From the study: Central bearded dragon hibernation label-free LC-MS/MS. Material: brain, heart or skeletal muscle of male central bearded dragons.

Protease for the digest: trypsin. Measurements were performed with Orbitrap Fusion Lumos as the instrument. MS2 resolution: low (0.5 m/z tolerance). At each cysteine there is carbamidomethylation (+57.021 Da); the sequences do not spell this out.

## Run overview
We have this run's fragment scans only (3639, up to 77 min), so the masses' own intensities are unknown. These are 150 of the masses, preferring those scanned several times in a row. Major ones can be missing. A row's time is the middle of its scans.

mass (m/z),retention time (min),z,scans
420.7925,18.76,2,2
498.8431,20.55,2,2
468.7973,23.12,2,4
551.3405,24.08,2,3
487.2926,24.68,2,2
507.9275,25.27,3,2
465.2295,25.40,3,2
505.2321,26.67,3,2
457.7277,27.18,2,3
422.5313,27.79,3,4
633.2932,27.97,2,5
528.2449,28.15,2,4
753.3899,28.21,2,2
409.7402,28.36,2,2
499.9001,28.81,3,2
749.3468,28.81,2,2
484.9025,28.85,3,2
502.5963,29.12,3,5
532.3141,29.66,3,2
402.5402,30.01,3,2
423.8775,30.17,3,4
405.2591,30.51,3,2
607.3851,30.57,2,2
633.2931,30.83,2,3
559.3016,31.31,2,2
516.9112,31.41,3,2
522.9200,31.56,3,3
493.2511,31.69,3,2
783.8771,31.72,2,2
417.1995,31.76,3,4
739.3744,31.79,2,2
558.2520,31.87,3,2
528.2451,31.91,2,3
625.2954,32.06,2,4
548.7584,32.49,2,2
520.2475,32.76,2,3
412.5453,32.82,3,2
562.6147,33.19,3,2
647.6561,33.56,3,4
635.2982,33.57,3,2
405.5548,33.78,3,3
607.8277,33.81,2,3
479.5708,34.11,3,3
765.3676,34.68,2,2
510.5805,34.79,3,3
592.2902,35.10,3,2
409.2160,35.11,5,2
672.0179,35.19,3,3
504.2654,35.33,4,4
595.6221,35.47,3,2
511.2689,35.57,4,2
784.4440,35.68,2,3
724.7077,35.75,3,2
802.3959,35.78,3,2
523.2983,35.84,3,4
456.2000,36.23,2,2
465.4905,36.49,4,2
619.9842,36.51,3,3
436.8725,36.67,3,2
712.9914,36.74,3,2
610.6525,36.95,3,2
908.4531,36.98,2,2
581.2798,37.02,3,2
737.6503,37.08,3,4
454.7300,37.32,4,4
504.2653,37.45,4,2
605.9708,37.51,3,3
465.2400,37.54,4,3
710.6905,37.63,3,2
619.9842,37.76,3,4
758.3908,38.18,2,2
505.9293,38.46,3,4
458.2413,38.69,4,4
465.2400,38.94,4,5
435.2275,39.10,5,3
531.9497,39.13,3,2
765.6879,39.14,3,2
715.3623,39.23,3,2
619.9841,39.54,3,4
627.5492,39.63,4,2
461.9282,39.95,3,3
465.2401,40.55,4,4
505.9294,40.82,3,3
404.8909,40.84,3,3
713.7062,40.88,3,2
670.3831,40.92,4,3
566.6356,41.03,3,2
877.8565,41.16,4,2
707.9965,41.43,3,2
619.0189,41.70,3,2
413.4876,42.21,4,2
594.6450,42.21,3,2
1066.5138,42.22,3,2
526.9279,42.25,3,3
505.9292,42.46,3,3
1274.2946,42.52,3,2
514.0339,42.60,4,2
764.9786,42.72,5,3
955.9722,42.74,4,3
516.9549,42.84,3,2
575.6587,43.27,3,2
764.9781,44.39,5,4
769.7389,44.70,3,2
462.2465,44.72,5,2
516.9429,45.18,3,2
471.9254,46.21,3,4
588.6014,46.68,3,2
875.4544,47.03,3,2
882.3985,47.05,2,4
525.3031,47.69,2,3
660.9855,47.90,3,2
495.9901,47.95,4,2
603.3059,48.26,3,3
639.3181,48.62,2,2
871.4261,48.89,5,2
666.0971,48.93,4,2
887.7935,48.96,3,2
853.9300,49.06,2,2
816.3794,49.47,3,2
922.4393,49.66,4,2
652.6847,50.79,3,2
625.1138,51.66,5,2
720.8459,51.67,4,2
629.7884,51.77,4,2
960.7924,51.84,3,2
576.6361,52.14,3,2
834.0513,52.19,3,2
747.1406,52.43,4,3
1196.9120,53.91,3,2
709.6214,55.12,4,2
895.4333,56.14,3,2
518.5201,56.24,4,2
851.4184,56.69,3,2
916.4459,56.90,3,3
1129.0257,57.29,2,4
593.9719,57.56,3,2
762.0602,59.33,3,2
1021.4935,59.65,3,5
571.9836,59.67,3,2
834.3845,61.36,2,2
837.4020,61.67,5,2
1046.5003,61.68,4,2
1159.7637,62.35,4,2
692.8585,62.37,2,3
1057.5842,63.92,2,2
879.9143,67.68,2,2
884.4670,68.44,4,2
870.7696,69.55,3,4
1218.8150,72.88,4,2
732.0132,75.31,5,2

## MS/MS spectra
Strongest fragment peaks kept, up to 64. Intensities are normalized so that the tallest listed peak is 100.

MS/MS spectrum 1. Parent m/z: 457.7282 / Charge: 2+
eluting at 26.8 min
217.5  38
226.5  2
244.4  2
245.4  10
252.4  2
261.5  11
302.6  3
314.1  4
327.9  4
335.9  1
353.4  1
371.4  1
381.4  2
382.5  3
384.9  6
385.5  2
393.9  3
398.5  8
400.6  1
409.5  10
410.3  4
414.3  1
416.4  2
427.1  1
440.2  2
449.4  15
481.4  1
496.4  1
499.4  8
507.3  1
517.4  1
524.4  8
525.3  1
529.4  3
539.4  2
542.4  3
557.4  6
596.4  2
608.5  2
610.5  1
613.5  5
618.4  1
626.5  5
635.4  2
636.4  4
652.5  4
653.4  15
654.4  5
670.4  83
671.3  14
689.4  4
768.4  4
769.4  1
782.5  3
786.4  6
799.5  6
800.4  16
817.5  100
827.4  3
Interpreted peaks: y2 +NK at 261.5 | y3 +H at 398.5 | y5 +NT at 613.5 | y6 +G at 670.4 | y7 +F at 817.5 | y7++ at 409.5 | b2 +PF at 245.4 | b6 at 654.4 | b7 +N at 768.4 | y3-NH3 at 381.4 | y6-H2O at 652.5 | y6-NH3 at 653.4 | y7-H2O at 799.5 | y7-NH3 at 800.4 | b6-H2O at 636.4 | a6 at 626.5 | y6 M+1 at 671.3 | b7 M+1 at 769.4
Hits:
1. PFGNTHNK (0.99)
Source protein: Creatine kinase M-type (CKM, A0A6J0T6F6)

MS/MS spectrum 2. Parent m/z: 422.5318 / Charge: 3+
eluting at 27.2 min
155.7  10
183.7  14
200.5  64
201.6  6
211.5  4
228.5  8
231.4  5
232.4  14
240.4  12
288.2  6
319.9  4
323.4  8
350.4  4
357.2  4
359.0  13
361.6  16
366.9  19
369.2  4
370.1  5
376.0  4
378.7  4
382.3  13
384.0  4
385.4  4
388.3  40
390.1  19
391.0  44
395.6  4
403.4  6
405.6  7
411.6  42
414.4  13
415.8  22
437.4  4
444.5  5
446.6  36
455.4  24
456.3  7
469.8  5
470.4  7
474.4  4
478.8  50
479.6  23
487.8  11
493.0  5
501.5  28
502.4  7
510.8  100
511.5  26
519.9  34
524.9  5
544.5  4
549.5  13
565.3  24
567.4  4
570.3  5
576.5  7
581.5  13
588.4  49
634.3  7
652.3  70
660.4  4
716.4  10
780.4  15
Interpreted peaks: y5 at 565.3 | y6 +S at 652.3 | y7 +K at 780.4 | y7++ at 391.0 | y8++ +E at 455.4 | y9++ +E at 519.9 | y10++ +I at 576.5 | b3 +NIE at 357.2 | y6-H2O at 634.3
Hits:
1. NIEEKSGM[+15.9949]EGR (0.99)
Source protein: Troponin I, fast skeletal muscle (TNNI2, A0ABM5F8N1)

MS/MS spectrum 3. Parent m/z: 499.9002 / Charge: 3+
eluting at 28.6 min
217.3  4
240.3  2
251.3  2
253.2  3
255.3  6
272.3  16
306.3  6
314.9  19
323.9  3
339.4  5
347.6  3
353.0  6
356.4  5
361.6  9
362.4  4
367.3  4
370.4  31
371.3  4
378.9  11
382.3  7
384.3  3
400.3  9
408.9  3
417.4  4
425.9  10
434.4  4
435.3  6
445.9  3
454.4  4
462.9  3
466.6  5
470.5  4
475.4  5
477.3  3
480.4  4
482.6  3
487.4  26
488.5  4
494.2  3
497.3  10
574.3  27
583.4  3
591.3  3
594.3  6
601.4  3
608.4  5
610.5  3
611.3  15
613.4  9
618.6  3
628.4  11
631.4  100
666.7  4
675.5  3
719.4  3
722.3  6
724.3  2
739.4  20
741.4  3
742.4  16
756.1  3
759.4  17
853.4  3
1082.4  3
Interpreted peaks: y2 +PR at 272.3 | y3 +Q at 400.3 | y4 +S at 487.4 | y5 +S at 574.3 | y6 +G at 631.4 | y7 +Q at 759.4 | b5 at 611.3 | b6 +Q at 739.4 | b6++ at 370.4 | b7++ +Q at 434.4 | b8++ +G at 462.9 | y6-H2O at 613.4 | y7-NH3 at 742.4 | b5-NH3 at 594.3 | b6-NH3 at 722.3 | a2 at 217.3 | a5 at 583.4 | b4 or b9-H2O++ at 497.3 | y4 M+1 at 488.5
Hits:
1. MLHDNQQGSSQPR (0.99)
Source protein: PDZ and LIM domain protein 3 (PDLIM3, A0A6J0UD35)

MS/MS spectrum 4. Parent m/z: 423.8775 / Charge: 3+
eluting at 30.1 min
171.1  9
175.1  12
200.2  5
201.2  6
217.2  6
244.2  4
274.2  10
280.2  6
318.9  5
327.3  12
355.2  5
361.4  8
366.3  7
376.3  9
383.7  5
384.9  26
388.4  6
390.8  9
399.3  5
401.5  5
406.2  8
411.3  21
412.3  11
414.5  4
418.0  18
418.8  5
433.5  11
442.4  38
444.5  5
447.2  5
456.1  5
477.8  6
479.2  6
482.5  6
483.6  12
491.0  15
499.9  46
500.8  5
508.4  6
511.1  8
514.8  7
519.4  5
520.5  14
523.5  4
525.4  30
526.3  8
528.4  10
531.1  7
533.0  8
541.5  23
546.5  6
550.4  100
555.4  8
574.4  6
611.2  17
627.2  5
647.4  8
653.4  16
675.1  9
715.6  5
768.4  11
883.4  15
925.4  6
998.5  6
Interpreted peaks: y1 +R at 175.1 | y2 +V at 274.2 | y3 +H at 411.3 | y4 +N at 525.4 | y5 +K at 653.4 | y5++ at 327.3 | y6 +D at 768.4 | y6++ at 384.9 | y7 +D at 883.4 | y7++ at 442.4 | y8 +D at 998.5 | y8++ at 499.9 | y9++ +T at 550.4 | b2 +GL at 171.1 | a3 at 244.2 | prec-H2O+++ at 418.0 | y4 M+1 at 526.3
Hits:
1. GLTDDDKNHVR (0.99)
Source protein: Hemoglobin subunit alpha-1-like (LOC110089136, A0ABM5F137) (or a close relative)

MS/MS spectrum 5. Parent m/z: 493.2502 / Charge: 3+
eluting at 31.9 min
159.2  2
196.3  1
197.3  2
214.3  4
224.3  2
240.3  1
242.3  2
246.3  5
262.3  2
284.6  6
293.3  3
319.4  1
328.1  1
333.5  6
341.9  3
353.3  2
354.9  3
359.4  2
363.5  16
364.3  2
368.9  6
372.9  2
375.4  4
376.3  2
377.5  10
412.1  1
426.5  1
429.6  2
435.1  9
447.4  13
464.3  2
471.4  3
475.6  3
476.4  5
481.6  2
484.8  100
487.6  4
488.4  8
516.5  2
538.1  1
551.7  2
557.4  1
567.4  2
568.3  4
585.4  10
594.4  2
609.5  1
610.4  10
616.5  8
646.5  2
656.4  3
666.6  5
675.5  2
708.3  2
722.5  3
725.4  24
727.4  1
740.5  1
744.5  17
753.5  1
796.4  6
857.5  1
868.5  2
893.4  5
Interpreted peaks: y5 at 610.4 | y6 +D at 725.4 | y6++ at 363.5 | y7 +A at 796.4 | y8 +P at 893.4 | y8++ at 447.4 | y11++ +RKN at 646.5 | b4 at 471.4 | b5 +N at 585.4 | b5++ at 293.3 | b6++ +P at 341.9 | b7++ +A at 377.5 | b8 +D at 868.5 | b8++ at 435.1 | b9++ +Y at 516.5 | b12++ +AND at 666.6
Hits:
1. SVRKNPADYANDK (0.99)
Source protein: Cytochrome b-c1 complex subunit 8 (UQCRQ, A0A6J0TXB8)

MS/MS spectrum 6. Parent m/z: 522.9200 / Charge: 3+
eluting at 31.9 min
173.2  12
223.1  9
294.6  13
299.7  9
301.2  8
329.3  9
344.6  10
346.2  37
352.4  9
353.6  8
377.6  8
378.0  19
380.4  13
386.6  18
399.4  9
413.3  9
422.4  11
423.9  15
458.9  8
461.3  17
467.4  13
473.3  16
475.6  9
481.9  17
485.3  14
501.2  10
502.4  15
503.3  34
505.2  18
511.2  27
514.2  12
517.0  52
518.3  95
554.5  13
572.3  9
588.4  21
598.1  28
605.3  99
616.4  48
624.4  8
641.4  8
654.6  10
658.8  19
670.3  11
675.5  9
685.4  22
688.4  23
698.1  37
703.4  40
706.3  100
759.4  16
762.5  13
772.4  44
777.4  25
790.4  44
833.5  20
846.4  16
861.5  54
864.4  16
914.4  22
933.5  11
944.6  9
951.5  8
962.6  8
Interpreted peaks: y3 +GNR at 346.2 | y4 +D at 461.3 | y5 +G at 518.3 | y6 +S at 605.3 | y7 +T at 706.3 | y8 +A at 777.4 | y9 +S at 864.4 | y10 +S at 951.5 | b3++ +SRT at 173.2 | b5 +AS at 503.3 | b6 +L at 616.4 | b7 +S at 703.4 | b7++ at 352.4 | b8 +S at 790.4 | b9 +A at 861.5 | b10 +T at 962.6 | b10++ at 481.9 | b7-H2O at 685.4 | b8-H2O at 772.4 | b9-H2O++ at 422.4 | b10-H2O at 944.6 | a7 at 675.5 | a6 or y6-NH3 at 588.4 | prec-H2O+++ at 517.0
Hits:
1. SRTASLSSATSGDGNR (0.99)
Source protein: Protein NDRG2 (NDRG2, A0A6J0UQN3)

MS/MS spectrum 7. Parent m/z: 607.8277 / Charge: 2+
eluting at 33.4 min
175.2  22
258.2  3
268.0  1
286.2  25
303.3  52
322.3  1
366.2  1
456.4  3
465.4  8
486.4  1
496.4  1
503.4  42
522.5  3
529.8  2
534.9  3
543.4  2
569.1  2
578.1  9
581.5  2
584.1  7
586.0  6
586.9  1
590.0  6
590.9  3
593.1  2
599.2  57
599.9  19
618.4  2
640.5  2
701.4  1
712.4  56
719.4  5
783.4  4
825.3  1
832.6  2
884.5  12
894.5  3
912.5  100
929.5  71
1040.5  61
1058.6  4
Interpreted peaks: y1 +R at 175.2 | y2 +K at 303.3 | y4 +AE at 503.4 | y5 +D at 618.4 | y6 +T at 719.4 | y7 +L at 832.6 | y8 +P at 929.5 | y8++ at 465.4 | y9++ +R at 543.4 | b2 +[+42.0106]-SR at 286.2 | b4 +PL at 496.4 | b6 +TD at 712.4 | b7 +A at 783.4 | b8 +E at 912.5 | b9 +K at 1040.5 | y6-H2O at 701.4 | y8-H2O++ at 456.4 | b3-NH3 at 366.2 | b8-H2O at 894.5 | a2 at 258.2 | a8 at 884.5 | prec-H2O++ at 599.2
Hits:
1. [+42.0106]-SRPLTDAEKR (0.99)
Source protein: Alpha-1,4 glucan phosphorylase (PYGM, A0A6J0UG01)

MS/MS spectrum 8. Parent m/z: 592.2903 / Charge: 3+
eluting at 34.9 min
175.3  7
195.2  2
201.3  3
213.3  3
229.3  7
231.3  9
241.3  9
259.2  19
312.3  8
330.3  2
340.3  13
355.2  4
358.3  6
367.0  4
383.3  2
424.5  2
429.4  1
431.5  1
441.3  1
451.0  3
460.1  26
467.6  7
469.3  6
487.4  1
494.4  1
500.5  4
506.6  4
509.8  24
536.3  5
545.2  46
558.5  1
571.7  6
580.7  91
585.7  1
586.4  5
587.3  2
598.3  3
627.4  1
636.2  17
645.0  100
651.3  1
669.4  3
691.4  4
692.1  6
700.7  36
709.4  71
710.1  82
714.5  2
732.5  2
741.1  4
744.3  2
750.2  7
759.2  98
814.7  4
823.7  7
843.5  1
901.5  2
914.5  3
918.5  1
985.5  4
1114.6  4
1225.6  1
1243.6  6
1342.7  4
Interpreted peaks: y1 +R at 175.3 | y6 at 732.5 | y6++ at 367.0 | y8 +GE at 918.5 | y8++ at 460.1 | y9++ +V at 509.8 | y10++ +A at 545.2 | y11++ +A at 580.7 | y12++ +E at 645.0 | y13++ +E at 709.4 | y14++ +V at 759.2 | y14+++ at 506.6 | y15++ +E at 823.7 | b2 +EE at 259.2 | b3 +V at 358.3 | b9 at 914.5 | y8-NH3 at 901.5 | y8-H2O++ at 451.0 | y12-H2O++ at 636.2 | y13-H2O++ at 700.7 | y15-H2O++ at 814.7 | b2-H2O at 241.3 | b4-H2O at 469.3 | b5-H2O at 598.3 | b6-H2O at 669.4 | a2 at 231.3 | a3 at 330.3 | b3-H2O or y9+++ at 340.3
Hits:
1. EEVEEAAVGESAKRDR (0.99)
Source protein: Sarcalumenin isoform X1 (SRL, A0ABM5F115)

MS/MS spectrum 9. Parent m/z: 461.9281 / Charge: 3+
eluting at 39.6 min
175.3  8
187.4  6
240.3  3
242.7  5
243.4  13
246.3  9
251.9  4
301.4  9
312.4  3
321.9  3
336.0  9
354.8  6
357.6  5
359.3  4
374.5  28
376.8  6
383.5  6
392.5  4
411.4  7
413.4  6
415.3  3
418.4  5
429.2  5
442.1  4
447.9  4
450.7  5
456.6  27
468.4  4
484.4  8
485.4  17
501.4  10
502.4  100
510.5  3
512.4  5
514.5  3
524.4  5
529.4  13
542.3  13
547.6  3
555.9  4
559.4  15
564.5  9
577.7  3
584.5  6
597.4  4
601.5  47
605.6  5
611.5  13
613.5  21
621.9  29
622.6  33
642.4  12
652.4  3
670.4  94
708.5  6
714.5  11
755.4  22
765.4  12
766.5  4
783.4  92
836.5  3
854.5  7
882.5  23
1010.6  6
Interpreted peaks: y1 +R at 175.3 | y2 +A at 246.3 | y3 +K at 374.5 | y4 +Q at 502.4 | y4++ at 251.9 | y5 +V at 601.5 | y5++ at 301.4 | y6 +L at 714.5 | y9++ +REQ at 564.5 | y10++ +D at 621.9 | b3 +[+42.0106]-VDR at 413.4 | b4 +E at 542.3 | b5 +Q at 670.4 | b5++ at 336.0 | b6 +L at 783.4 | b6++ at 392.5 | b7 +V at 882.5 | b7++ at 442.1 | b8 +Q at 1010.6 | b10++ +KA at 605.6 | y4-H2O at 484.4 | y4-NH3 at 485.4 | b4-H2O at 524.4 | b5-H2O at 652.4 | b6-H2O at 765.4
Hits:
1. [+42.0106]-VDREQLVQKAR (0.99)
Source protein: 14-3-3 protein gamma (YWHAG, A0A6J0UKS1)

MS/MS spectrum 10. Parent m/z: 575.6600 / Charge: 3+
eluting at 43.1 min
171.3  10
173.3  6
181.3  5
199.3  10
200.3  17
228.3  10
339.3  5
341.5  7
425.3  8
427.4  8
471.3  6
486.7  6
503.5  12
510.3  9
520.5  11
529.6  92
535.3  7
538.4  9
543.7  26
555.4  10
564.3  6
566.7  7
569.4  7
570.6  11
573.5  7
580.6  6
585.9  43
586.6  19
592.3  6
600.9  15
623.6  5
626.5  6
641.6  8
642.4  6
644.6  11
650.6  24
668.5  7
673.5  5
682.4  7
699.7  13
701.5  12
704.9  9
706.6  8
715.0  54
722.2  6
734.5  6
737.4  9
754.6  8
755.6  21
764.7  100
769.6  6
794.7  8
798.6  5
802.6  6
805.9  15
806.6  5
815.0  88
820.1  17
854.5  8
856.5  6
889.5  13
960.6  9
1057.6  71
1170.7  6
Interpreted peaks: y6 at 573.5 | y7 +A at 644.6 | y8 +G at 701.5 | y9 +T at 802.6 | y10 +S at 889.5 | y11 +A at 960.6 | y12 +P at 1057.6 | y12++ at 529.6 | y13 +I at 1170.7 | y13++ at 585.9 | y15++ +NI at 699.7 | b3 +GAA at 200.3 | b6 +QNI at 555.4 | b7 +I at 668.5 | y7-H2O at 626.5 | y12-H2O++ at 520.5 | y16-H2O++ at 754.6 | b5-NH3 at 425.3 | b6-NH3 at 538.4
Hits:
1. GAAQNIIPASTGAAKAVGK (0.99)
Source protein: Glyceraldehyde-3-phosphate dehydrogenase (GAPDH, A0A6J0UNX2)

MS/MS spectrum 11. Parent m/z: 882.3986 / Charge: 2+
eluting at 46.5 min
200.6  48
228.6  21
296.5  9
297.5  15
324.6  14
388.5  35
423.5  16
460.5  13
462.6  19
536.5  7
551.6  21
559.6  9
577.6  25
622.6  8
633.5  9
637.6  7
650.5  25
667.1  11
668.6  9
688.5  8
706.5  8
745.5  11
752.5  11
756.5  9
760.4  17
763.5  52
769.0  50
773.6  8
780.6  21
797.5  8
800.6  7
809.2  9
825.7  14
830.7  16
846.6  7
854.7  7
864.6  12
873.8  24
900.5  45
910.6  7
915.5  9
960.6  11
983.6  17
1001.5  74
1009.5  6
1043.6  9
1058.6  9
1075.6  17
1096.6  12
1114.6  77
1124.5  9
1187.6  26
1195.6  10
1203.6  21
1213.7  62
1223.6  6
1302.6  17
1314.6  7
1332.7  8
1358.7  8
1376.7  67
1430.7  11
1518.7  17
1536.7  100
Interpreted peaks: y6 at 706.5 | y8 +HG at 900.5 | y9 +T at 1001.5 | y10 +I at 1114.6 | y11 +V at 1213.7 | y12 +Y at 1376.7 | y13 +C at 1536.7 | y13++ at 769.0 | y14++ +I at 825.7 | b3 +NIC at 388.5 | b5 +YV at 650.5 | b7 +IT at 864.6 | b9 +HG at 1058.6 | b10 +E at 1187.6 | b11 +D at 1302.6 | b12 +K at 1430.7 | b13++ +E at 780.6 | b14++ +G at 809.2 | y6-H2O at 688.5 | y10-H2O at 1096.6 | y11-H2O at 1195.6 | y12-H2O at 1358.7 | y13-H2O at 1518.7 | b5-NH3 at 633.5 | b6-H2O at 745.5 | b7-H2O at 846.6 | a5 at 622.6 | y7 or b6 at 763.5 | b8-H2O or y9-H2O at 983.6 | prec-H2O++ at 873.8
Hits:
1. NICYVITHGEDKEGE (0.99)
Source protein: Myosin regulatory light chain 11 (MYL11, A0A6J0V8L8)

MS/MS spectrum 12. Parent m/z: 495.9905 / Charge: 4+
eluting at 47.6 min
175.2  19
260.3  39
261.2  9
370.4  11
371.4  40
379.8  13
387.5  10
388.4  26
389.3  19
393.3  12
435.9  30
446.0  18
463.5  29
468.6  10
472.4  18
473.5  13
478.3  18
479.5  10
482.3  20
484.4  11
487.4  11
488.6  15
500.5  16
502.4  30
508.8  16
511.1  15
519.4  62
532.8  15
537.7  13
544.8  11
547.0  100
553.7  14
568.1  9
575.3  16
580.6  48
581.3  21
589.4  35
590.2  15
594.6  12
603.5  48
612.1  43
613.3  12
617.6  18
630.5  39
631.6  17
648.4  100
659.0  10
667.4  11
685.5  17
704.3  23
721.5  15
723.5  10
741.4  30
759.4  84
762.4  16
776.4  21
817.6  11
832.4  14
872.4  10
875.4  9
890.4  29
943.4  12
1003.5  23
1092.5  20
Interpreted peaks: y2 +LK at 260.3 | y3 +Q at 388.4 | y4 +M at 519.4 | y5 +E at 648.4 | y6 +Q at 776.4 | b7 at 832.4 | b8++ +M at 482.3 | b9 +E at 1092.5 | b9++ at 547.0 | b10++ +L at 603.5 | b11++ +Q at 667.4 | a2 at 175.2 | b5 or y9++ at 575.3 | y10-H2O++ or y5-H2O at 630.5 | b6 or y11++ at 704.3 | y6-NH3 or y12-H2O++ at 759.4
Hits:
1. AMKDEEKMELQEMQLK (0.50)
2. AMKDEEKMEIQEMQLK (0.50)
Source protein: Tropomyosin beta chain isoform X4 (TPM2, A0ABM5FUX8)

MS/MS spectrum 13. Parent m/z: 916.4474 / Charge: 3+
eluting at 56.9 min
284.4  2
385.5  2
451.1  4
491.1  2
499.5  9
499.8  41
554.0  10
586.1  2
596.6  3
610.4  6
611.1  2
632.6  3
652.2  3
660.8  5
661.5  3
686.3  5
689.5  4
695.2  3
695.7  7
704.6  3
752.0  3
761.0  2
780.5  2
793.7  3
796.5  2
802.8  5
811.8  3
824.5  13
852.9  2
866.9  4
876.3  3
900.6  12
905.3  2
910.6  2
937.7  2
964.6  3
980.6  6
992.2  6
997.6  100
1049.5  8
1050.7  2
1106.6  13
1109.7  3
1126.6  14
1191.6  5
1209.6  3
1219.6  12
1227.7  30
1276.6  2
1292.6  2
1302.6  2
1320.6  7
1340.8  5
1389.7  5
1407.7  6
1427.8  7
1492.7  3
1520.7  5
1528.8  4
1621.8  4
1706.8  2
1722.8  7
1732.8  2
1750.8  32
Interpreted peaks: y7 at 689.5 | y9 +PN at 900.6 | y10 +P at 997.6 | y10++ at 499.8 | y11 +E at 1126.6 | y12 +T at 1227.7 | y13 +L at 1340.8 | y14 +S at 1427.8 | y15 +T at 1528.8 | b7 at 824.5 | b10 +PAG at 1049.5 | b11 +G at 1106.6 | b11++ at 554.0 | b12 +L at 1219.6 | b12++ at 610.4 | b13 +T at 1320.6 | b13++ at 660.8 | b14 +S at 1407.7 | b14++ at 704.6 | b15 +L at 1520.7 | b15++ at 761.0 | b16 +T at 1621.8 | b17 +E at 1750.8 | y10-NH3 at 980.6 | y11-NH3 at 1109.7 | b14-H2O at 1389.7 | b15-H2O++ at 752.0 | b17-H2O at 1732.8 | a12 at 1191.6
Hits:
1. SGRFSCEPAGGLTSLTEPPNGPGFGVR (0.99)
Source protein: NADH dehydrogenase [ubiquinone] flavoprotein 2, mitochondrial (NDUFV2, A0A6J0TPX2)

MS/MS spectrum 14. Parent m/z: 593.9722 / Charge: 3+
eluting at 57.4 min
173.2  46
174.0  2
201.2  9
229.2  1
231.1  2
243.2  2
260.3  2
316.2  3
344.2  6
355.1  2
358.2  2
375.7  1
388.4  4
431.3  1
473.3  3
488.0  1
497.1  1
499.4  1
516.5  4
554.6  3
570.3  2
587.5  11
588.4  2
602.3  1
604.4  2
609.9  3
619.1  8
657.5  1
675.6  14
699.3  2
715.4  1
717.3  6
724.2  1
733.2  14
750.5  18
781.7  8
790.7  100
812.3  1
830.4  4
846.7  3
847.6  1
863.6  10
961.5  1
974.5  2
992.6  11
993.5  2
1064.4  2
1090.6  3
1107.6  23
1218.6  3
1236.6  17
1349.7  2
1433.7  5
Interpreted peaks: y2 +LK at 260.3 | y3 +K at 388.4 | y4 +Q at 516.5 | y5 +A at 587.5 | y6 +Y at 750.5 | y7 +L at 863.6 | y8 +E at 992.6 | y9 +D at 1107.6 | y9++ at 554.6 | y10 +E at 1236.6 | y10++ at 619.1 | y11 +L at 1349.7 | y11++ at 675.6 | y12++ +D at 733.2 | y13++ +D at 790.7 | b2 +SI at 201.2 | b3 +D at 316.2 | y9-NH3 at 1090.6 | y10-H2O at 1218.6 | y10-H2O++ at 609.9 | a2 at 173.2 | y8 M+1 at 993.5
Hits:
1. SIDDLEDELYAQKLK (0.99)
Source protein: Tropomyosin alpha-1 chain isoform X22 (TPM1, A0ABM5EYB5)

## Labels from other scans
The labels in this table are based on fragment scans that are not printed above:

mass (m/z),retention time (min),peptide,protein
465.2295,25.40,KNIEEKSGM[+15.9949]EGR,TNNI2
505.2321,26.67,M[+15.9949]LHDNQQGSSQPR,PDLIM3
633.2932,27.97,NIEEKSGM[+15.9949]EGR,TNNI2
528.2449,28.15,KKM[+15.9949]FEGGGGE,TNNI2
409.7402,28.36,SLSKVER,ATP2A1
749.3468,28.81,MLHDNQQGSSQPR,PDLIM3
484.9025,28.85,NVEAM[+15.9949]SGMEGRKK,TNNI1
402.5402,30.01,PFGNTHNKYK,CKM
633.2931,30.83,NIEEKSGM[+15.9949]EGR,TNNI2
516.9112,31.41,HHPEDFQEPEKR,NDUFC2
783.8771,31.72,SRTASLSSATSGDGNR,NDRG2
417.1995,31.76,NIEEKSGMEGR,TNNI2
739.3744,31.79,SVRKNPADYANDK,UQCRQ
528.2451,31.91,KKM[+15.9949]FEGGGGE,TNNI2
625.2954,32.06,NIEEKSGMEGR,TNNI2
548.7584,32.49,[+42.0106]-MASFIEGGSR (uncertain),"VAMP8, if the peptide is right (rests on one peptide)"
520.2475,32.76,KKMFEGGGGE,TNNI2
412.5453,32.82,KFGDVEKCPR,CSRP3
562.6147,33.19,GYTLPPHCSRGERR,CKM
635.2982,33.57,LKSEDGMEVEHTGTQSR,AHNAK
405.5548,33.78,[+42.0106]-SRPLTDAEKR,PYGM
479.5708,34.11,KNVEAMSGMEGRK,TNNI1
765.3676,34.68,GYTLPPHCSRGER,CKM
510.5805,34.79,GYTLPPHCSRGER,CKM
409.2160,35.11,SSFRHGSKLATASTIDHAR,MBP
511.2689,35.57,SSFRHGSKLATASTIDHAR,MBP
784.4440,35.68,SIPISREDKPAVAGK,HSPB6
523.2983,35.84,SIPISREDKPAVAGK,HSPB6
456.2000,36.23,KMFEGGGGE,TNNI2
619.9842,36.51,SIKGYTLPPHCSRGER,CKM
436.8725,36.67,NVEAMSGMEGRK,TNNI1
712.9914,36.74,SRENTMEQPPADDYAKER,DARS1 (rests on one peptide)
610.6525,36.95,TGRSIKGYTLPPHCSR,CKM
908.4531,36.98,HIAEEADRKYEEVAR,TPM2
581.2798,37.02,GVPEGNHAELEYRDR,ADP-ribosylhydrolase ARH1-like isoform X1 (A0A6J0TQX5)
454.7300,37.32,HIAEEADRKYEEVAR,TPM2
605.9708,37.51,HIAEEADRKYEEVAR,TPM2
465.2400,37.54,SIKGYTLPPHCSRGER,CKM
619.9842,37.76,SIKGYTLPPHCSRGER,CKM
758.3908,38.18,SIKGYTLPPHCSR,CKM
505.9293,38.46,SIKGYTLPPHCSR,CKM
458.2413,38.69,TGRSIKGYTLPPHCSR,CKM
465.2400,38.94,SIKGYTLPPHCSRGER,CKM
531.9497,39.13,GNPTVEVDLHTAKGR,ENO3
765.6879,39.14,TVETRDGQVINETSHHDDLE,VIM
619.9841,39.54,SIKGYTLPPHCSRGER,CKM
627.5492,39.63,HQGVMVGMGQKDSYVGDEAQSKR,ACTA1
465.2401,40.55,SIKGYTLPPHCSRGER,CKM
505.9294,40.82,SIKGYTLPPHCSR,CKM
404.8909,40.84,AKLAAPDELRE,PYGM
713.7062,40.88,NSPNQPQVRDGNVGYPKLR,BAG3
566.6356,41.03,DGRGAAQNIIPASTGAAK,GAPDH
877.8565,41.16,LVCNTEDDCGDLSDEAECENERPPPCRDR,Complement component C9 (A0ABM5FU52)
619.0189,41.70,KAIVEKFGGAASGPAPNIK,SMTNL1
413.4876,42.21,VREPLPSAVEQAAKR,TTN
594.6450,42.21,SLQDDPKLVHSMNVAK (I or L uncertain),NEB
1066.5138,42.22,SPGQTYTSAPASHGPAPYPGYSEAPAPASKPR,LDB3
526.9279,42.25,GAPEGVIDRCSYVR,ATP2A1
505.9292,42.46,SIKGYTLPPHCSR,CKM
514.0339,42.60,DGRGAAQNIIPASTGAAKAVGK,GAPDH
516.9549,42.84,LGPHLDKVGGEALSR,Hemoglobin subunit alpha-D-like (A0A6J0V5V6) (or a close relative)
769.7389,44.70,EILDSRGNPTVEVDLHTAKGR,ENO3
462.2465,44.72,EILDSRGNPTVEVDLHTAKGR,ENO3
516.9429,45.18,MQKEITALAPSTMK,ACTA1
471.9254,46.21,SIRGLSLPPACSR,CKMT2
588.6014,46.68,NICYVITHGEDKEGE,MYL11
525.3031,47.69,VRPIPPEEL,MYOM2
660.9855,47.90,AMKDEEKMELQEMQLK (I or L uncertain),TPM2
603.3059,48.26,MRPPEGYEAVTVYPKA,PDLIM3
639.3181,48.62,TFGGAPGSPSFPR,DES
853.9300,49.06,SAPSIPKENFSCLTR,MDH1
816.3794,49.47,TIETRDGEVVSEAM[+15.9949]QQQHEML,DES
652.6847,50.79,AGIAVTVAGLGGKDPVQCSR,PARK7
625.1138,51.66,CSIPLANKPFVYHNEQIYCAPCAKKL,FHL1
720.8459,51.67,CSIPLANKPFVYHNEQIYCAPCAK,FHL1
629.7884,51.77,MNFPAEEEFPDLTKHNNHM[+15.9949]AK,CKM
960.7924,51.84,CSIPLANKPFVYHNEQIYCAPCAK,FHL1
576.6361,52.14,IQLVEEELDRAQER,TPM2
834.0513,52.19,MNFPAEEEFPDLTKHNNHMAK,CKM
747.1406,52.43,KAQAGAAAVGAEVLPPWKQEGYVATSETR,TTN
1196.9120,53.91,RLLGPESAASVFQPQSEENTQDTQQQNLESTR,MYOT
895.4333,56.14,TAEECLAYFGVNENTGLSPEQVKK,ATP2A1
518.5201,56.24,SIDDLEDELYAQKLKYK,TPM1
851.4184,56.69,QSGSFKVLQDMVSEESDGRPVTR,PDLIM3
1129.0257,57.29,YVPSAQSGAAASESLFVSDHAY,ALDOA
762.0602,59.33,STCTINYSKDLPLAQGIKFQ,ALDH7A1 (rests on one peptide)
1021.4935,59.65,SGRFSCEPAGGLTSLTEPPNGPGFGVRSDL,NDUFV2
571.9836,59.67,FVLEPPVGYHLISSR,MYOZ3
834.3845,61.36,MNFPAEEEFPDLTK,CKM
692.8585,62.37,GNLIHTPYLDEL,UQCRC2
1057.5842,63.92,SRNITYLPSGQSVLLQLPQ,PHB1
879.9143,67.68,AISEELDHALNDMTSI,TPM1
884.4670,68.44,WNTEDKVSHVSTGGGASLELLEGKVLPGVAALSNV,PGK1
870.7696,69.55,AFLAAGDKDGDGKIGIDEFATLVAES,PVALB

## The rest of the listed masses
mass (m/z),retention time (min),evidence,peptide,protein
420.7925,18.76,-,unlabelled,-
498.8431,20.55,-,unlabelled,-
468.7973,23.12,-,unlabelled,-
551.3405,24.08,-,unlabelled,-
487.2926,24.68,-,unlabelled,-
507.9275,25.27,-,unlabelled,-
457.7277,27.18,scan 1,PFGNTHNK,CKM
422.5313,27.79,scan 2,NIEEKSGM[+15.9949]EGR,TNNI2
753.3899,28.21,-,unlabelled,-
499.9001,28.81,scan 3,MLHDNQQGSSQPR,PDLIM3
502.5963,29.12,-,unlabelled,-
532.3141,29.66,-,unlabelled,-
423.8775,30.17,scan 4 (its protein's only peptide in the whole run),GLTDDDKNHVR,Hemoglobin subunit alpha-1-like (A0ABM5F137) (or a close relative) (rests on one peptide)
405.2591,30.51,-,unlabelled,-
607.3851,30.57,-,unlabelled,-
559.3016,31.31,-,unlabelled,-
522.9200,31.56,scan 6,SRTASLSSATSGDGNR,NDRG2
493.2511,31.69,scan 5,SVRKNPADYANDK,UQCRQ
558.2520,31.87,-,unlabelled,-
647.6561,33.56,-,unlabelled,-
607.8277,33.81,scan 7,[+42.0106]-SRPLTDAEKR,PYGM
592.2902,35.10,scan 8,EEVEEAAVGESAKRDR,SRL
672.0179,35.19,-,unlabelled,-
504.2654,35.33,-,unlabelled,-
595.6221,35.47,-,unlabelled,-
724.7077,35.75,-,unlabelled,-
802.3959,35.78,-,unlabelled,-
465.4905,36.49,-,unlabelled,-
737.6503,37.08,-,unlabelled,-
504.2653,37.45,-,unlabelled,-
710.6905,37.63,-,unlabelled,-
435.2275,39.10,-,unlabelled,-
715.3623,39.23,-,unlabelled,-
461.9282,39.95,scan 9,[+42.0106]-VDREQLVQKAR,YWHAG
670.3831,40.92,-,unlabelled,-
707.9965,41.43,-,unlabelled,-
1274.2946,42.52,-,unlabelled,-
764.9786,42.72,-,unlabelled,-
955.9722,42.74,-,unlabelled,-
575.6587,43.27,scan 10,GAAQNIIPASTGAAKAVGK,GAPDH
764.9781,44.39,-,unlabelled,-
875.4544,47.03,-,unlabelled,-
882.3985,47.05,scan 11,NICYVITHGEDKEGE,MYL11
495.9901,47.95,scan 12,AMKDEEKMELQEMQLK (I or L uncertain),TPM2
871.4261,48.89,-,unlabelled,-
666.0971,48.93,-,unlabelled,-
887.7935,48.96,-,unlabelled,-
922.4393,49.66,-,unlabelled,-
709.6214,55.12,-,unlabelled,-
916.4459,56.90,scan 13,SGRFSCEPAGGLTSLTEPPNGPGFGVR,NDUFV2
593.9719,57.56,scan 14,SIDDLEDELYAQKLK,TPM1
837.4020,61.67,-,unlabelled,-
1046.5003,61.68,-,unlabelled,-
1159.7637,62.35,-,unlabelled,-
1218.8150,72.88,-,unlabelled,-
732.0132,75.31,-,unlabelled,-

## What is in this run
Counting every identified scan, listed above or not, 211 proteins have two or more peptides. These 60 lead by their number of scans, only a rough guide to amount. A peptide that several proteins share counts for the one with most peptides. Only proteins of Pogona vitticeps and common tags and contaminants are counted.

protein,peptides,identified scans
"Creatine kinase M-type (CKM, A0A6J0T6F6)",37,131
"Titin (TTN, A0ABM5EUM0)",62,81
"Myosin-4-like (LOC110075078, A0A6J0SZ37)",53,76
"Tropomyosin beta chain isoform X4 (TPM2, A0ABM5FUX8)",35,65
"Actin, alpha skeletal muscle (ACTA1, A0A6J0T852)",26,65
"Calcium-transporting ATPase (ATP2A1, A0ABM5GSL3)",37,64
"Troponin I, fast skeletal muscle (TNNI2, A0ABM5F8N1)",13,56
"Cysteine and glycine-rich protein 3 (CSRP3, A0A6J0SQ70)",23,53
"Beta-enolase (ENO3, A0ABM5EJR9)",29,50
"Four and a half LIM domains protein 1 (FHL1, A0A6J0V5X6)",30,47
"LIM domain-binding protein 3 isoform X1 (LDB3, A0A6J0ULN4)",23,40
"Tropomyosin alpha-1 chain isoform X22 (TPM1, A0ABM5EYB5)",19,39
"Fructose-bisphosphate aldolase (ALDOA, A0A6J0U140)",17,35
"PDZ and LIM domain protein 3 (PDLIM3, A0A6J0UD35)",14,32
"Nebulin isoform X1 (NEB, A0ABM5F1Q5)",21,31
"Myosin-binding protein C, slow-type isoform X1 (MYBPC1, A0A6J0U5T7)",21,26
"Myomesin-2 (MYOM2, A0A6J0SPQ0)",17,24
"Troponin T, fast skeletal muscle (TNNT3, A0ABM5FL80)",16,24
"CCHC-type zinc finger nucleic acid binding protein (CNBP, A0A6J0UBS2)",14,24
"Pyruvate kinase (PKM, A0ABM5EXZ5)",18,23
"Phosphoglycerate kinase (PGK1, A0A6J0SUG5)",17,23
"Troponin I, slow skeletal muscle (TNNI1, A0ABM5G6G3)",12,23
"Glyceraldehyde-3-phosphate dehydrogenase (GAPDH, A0A6J0UNX2)",15,22
"Musculoskeletal embryonic nuclear protein 1 (LOC110080623, A0A6J0U215)",14,20
"Synaptopodin-2 isoform X1 (SYNPO2, A0A6J0SQE1)",13,20
"ATP synthase subunit alpha (ATP5F1A, A0ABM5FUJ3)",15,19
"Alpha-actinin-3 (ACTN3, A0A6J0V847)",13,19
"Desmin (DES, A0A6J0THG0)",12,19
"Myomesin-1 isoform X1 (MYOM1, A0ABM5GB75)",16,17
"Filamin-C isoform X1 (FLNC, A0ABM5GLI9)",13,17
"Alpha-1,4 glucan phosphorylase (PYGM, A0A6J0UG01)",10,17
"Fibrillin-1 isoform X1 (FBN1, A0ABM5EYF8)",12,15
"Neuroblast differentiation-associated protein AHNAK (AHNAK, A0ABM5F573)",11,15
"Creatine kinase S-type, mitochondrial (CKMT2, A0A6J0TID5)",10,15
"Tripartite motif-containing protein 72 (TRIM72, A0A6J0UQD9)",10,14
"Cytochrome b-c1 complex subunit 6 (UQCRH, A0ABM5G7Q4)",7,14
"Heat shock protein beta-6 (HSPB6, A0A6J0VBQ9)",6,14
"Serotransferrin (TF, A0A6J0T3Z2)",10,13
"ATP synthase subunit beta (ATP5F1B, A0A6J0SV67)",8,13
"Adenylate kinase isoenzyme 1 (AK1, A0A6J0TPN0)",7,13
"Histone H2B (LOC110088288, A0A6J0V1X5)",8,12
"3-ketoacyl-CoA thiolase, mitochondrial (ACAA2, A0A6J0VCB2)",7,12
"Myotilin isoform X1 (MYOT, A0ABM5FLE2)",8,11
"protein deglycase (PARK7, A0A6J0U6X8)",7,11
"Myosin regulatory light chain 11 (MYL11, A0A6J0V8L8)",4,11
"Myosin-binding protein C, fast-type isoform X1 (MYBPC2, A0A6J0UT60)",9,10
"Protein phosphatase 1 regulatory subunit (PPP1R12B, A0A6J0SPH2)",8,10
"Myozenin-3 (MYOZ3, A0A6J0UYA4)",7,10
"Eukaryotic translation initiation factor 4B (EIF4B, A0A6J0SHE3)",6,10
"Myelin basic protein (MBP, A0ABM5GB13)",5,10
"Phosphoglucomutase-1 isoform X2 (PGM1, A0A6J0URR4)",4,10
"NADH dehydrogenase [ubiquinone] flavoprotein 2, mitochondrial (NDUFV2, A0A6J0TPX2)",3,10
"Pyruvate dehydrogenase E1 component subunit alpha (PDHA1, A0A6J0TCX5)",6,9
"Malate dehydrogenase (MDH1, A0A6J0UFW8)",6,9
"Vimentin (VIM, A0A6J0UNM8)",5,9
"Protein kinase C and casein kinase substrate in neurons protein 3 isoform X1 (PACSIN3, A0ABM5F9P9)",4,9
"Aconitate hydratase, mitochondrial (ACO2, A0A6J0T4R1)",7,8
"Junctophilin (JPH2, A0A6J0SFH7)",7,8
"Annexin (ANXA6, A0A6J0UY67)",6,8
"PDZ and LIM domain protein 7 (PDLIM7, A0ABM5FKV2)",6,8